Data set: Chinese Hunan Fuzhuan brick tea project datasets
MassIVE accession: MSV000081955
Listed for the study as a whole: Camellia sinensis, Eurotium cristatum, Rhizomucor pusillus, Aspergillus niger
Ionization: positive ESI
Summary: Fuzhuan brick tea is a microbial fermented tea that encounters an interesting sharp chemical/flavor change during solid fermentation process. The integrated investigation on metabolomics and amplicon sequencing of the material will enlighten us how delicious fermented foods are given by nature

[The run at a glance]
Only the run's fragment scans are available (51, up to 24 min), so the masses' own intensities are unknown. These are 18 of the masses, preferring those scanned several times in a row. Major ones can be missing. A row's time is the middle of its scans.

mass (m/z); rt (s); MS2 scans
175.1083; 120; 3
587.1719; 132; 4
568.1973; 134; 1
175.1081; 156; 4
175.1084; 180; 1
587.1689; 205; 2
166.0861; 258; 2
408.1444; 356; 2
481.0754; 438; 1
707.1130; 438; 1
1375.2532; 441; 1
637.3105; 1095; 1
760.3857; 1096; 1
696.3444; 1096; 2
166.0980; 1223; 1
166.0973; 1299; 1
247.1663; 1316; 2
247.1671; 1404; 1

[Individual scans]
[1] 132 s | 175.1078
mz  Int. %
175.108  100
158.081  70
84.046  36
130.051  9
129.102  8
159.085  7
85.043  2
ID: Tentatively Theanine, CCNC(=O)CCC(N)C(=O)O (C7H14N2O3, [M+H]+). This spectrum alone may not be enough to confirm it. (p = 0.61).
Ranked candidates for C7H14N2O3 [M+H]+:
Theanine, CCNC(=O)CCC(N)C(=O)O (0.61)
something else (0.39)
Peak assignments:
175.108 C7H15N2O3+ precursor
158.081 C7H12NO3+
129.102 C6H13N2O+

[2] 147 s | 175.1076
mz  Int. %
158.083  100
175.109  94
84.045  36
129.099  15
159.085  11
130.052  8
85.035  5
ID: C7H14N2O3, seen as [M+H]+. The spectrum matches Theanine, CCNC(=O)CCC(N)C(=O)O (MSI level 2).
Peak assignments:
175.109 C7H15N2O3+ precursor
84.045 C4H6NO+

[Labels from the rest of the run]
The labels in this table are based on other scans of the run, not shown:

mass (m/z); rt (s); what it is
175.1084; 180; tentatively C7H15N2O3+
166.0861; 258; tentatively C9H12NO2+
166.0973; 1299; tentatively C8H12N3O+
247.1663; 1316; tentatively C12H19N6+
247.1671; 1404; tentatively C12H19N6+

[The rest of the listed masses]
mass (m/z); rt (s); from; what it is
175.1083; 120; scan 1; tentatively Theanine, C7H14N2O3 [M+H]+
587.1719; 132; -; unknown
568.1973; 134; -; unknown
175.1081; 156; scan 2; putatively Theanine, C7H14N2O3 [M+H]+
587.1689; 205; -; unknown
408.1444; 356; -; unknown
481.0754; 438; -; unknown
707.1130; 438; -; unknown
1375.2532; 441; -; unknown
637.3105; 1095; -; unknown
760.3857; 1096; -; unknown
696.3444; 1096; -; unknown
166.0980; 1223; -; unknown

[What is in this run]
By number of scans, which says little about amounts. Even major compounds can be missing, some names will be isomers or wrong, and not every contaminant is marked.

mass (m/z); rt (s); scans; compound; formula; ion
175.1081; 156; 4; putatively Theanine; C7H14N2O3; [M+H]+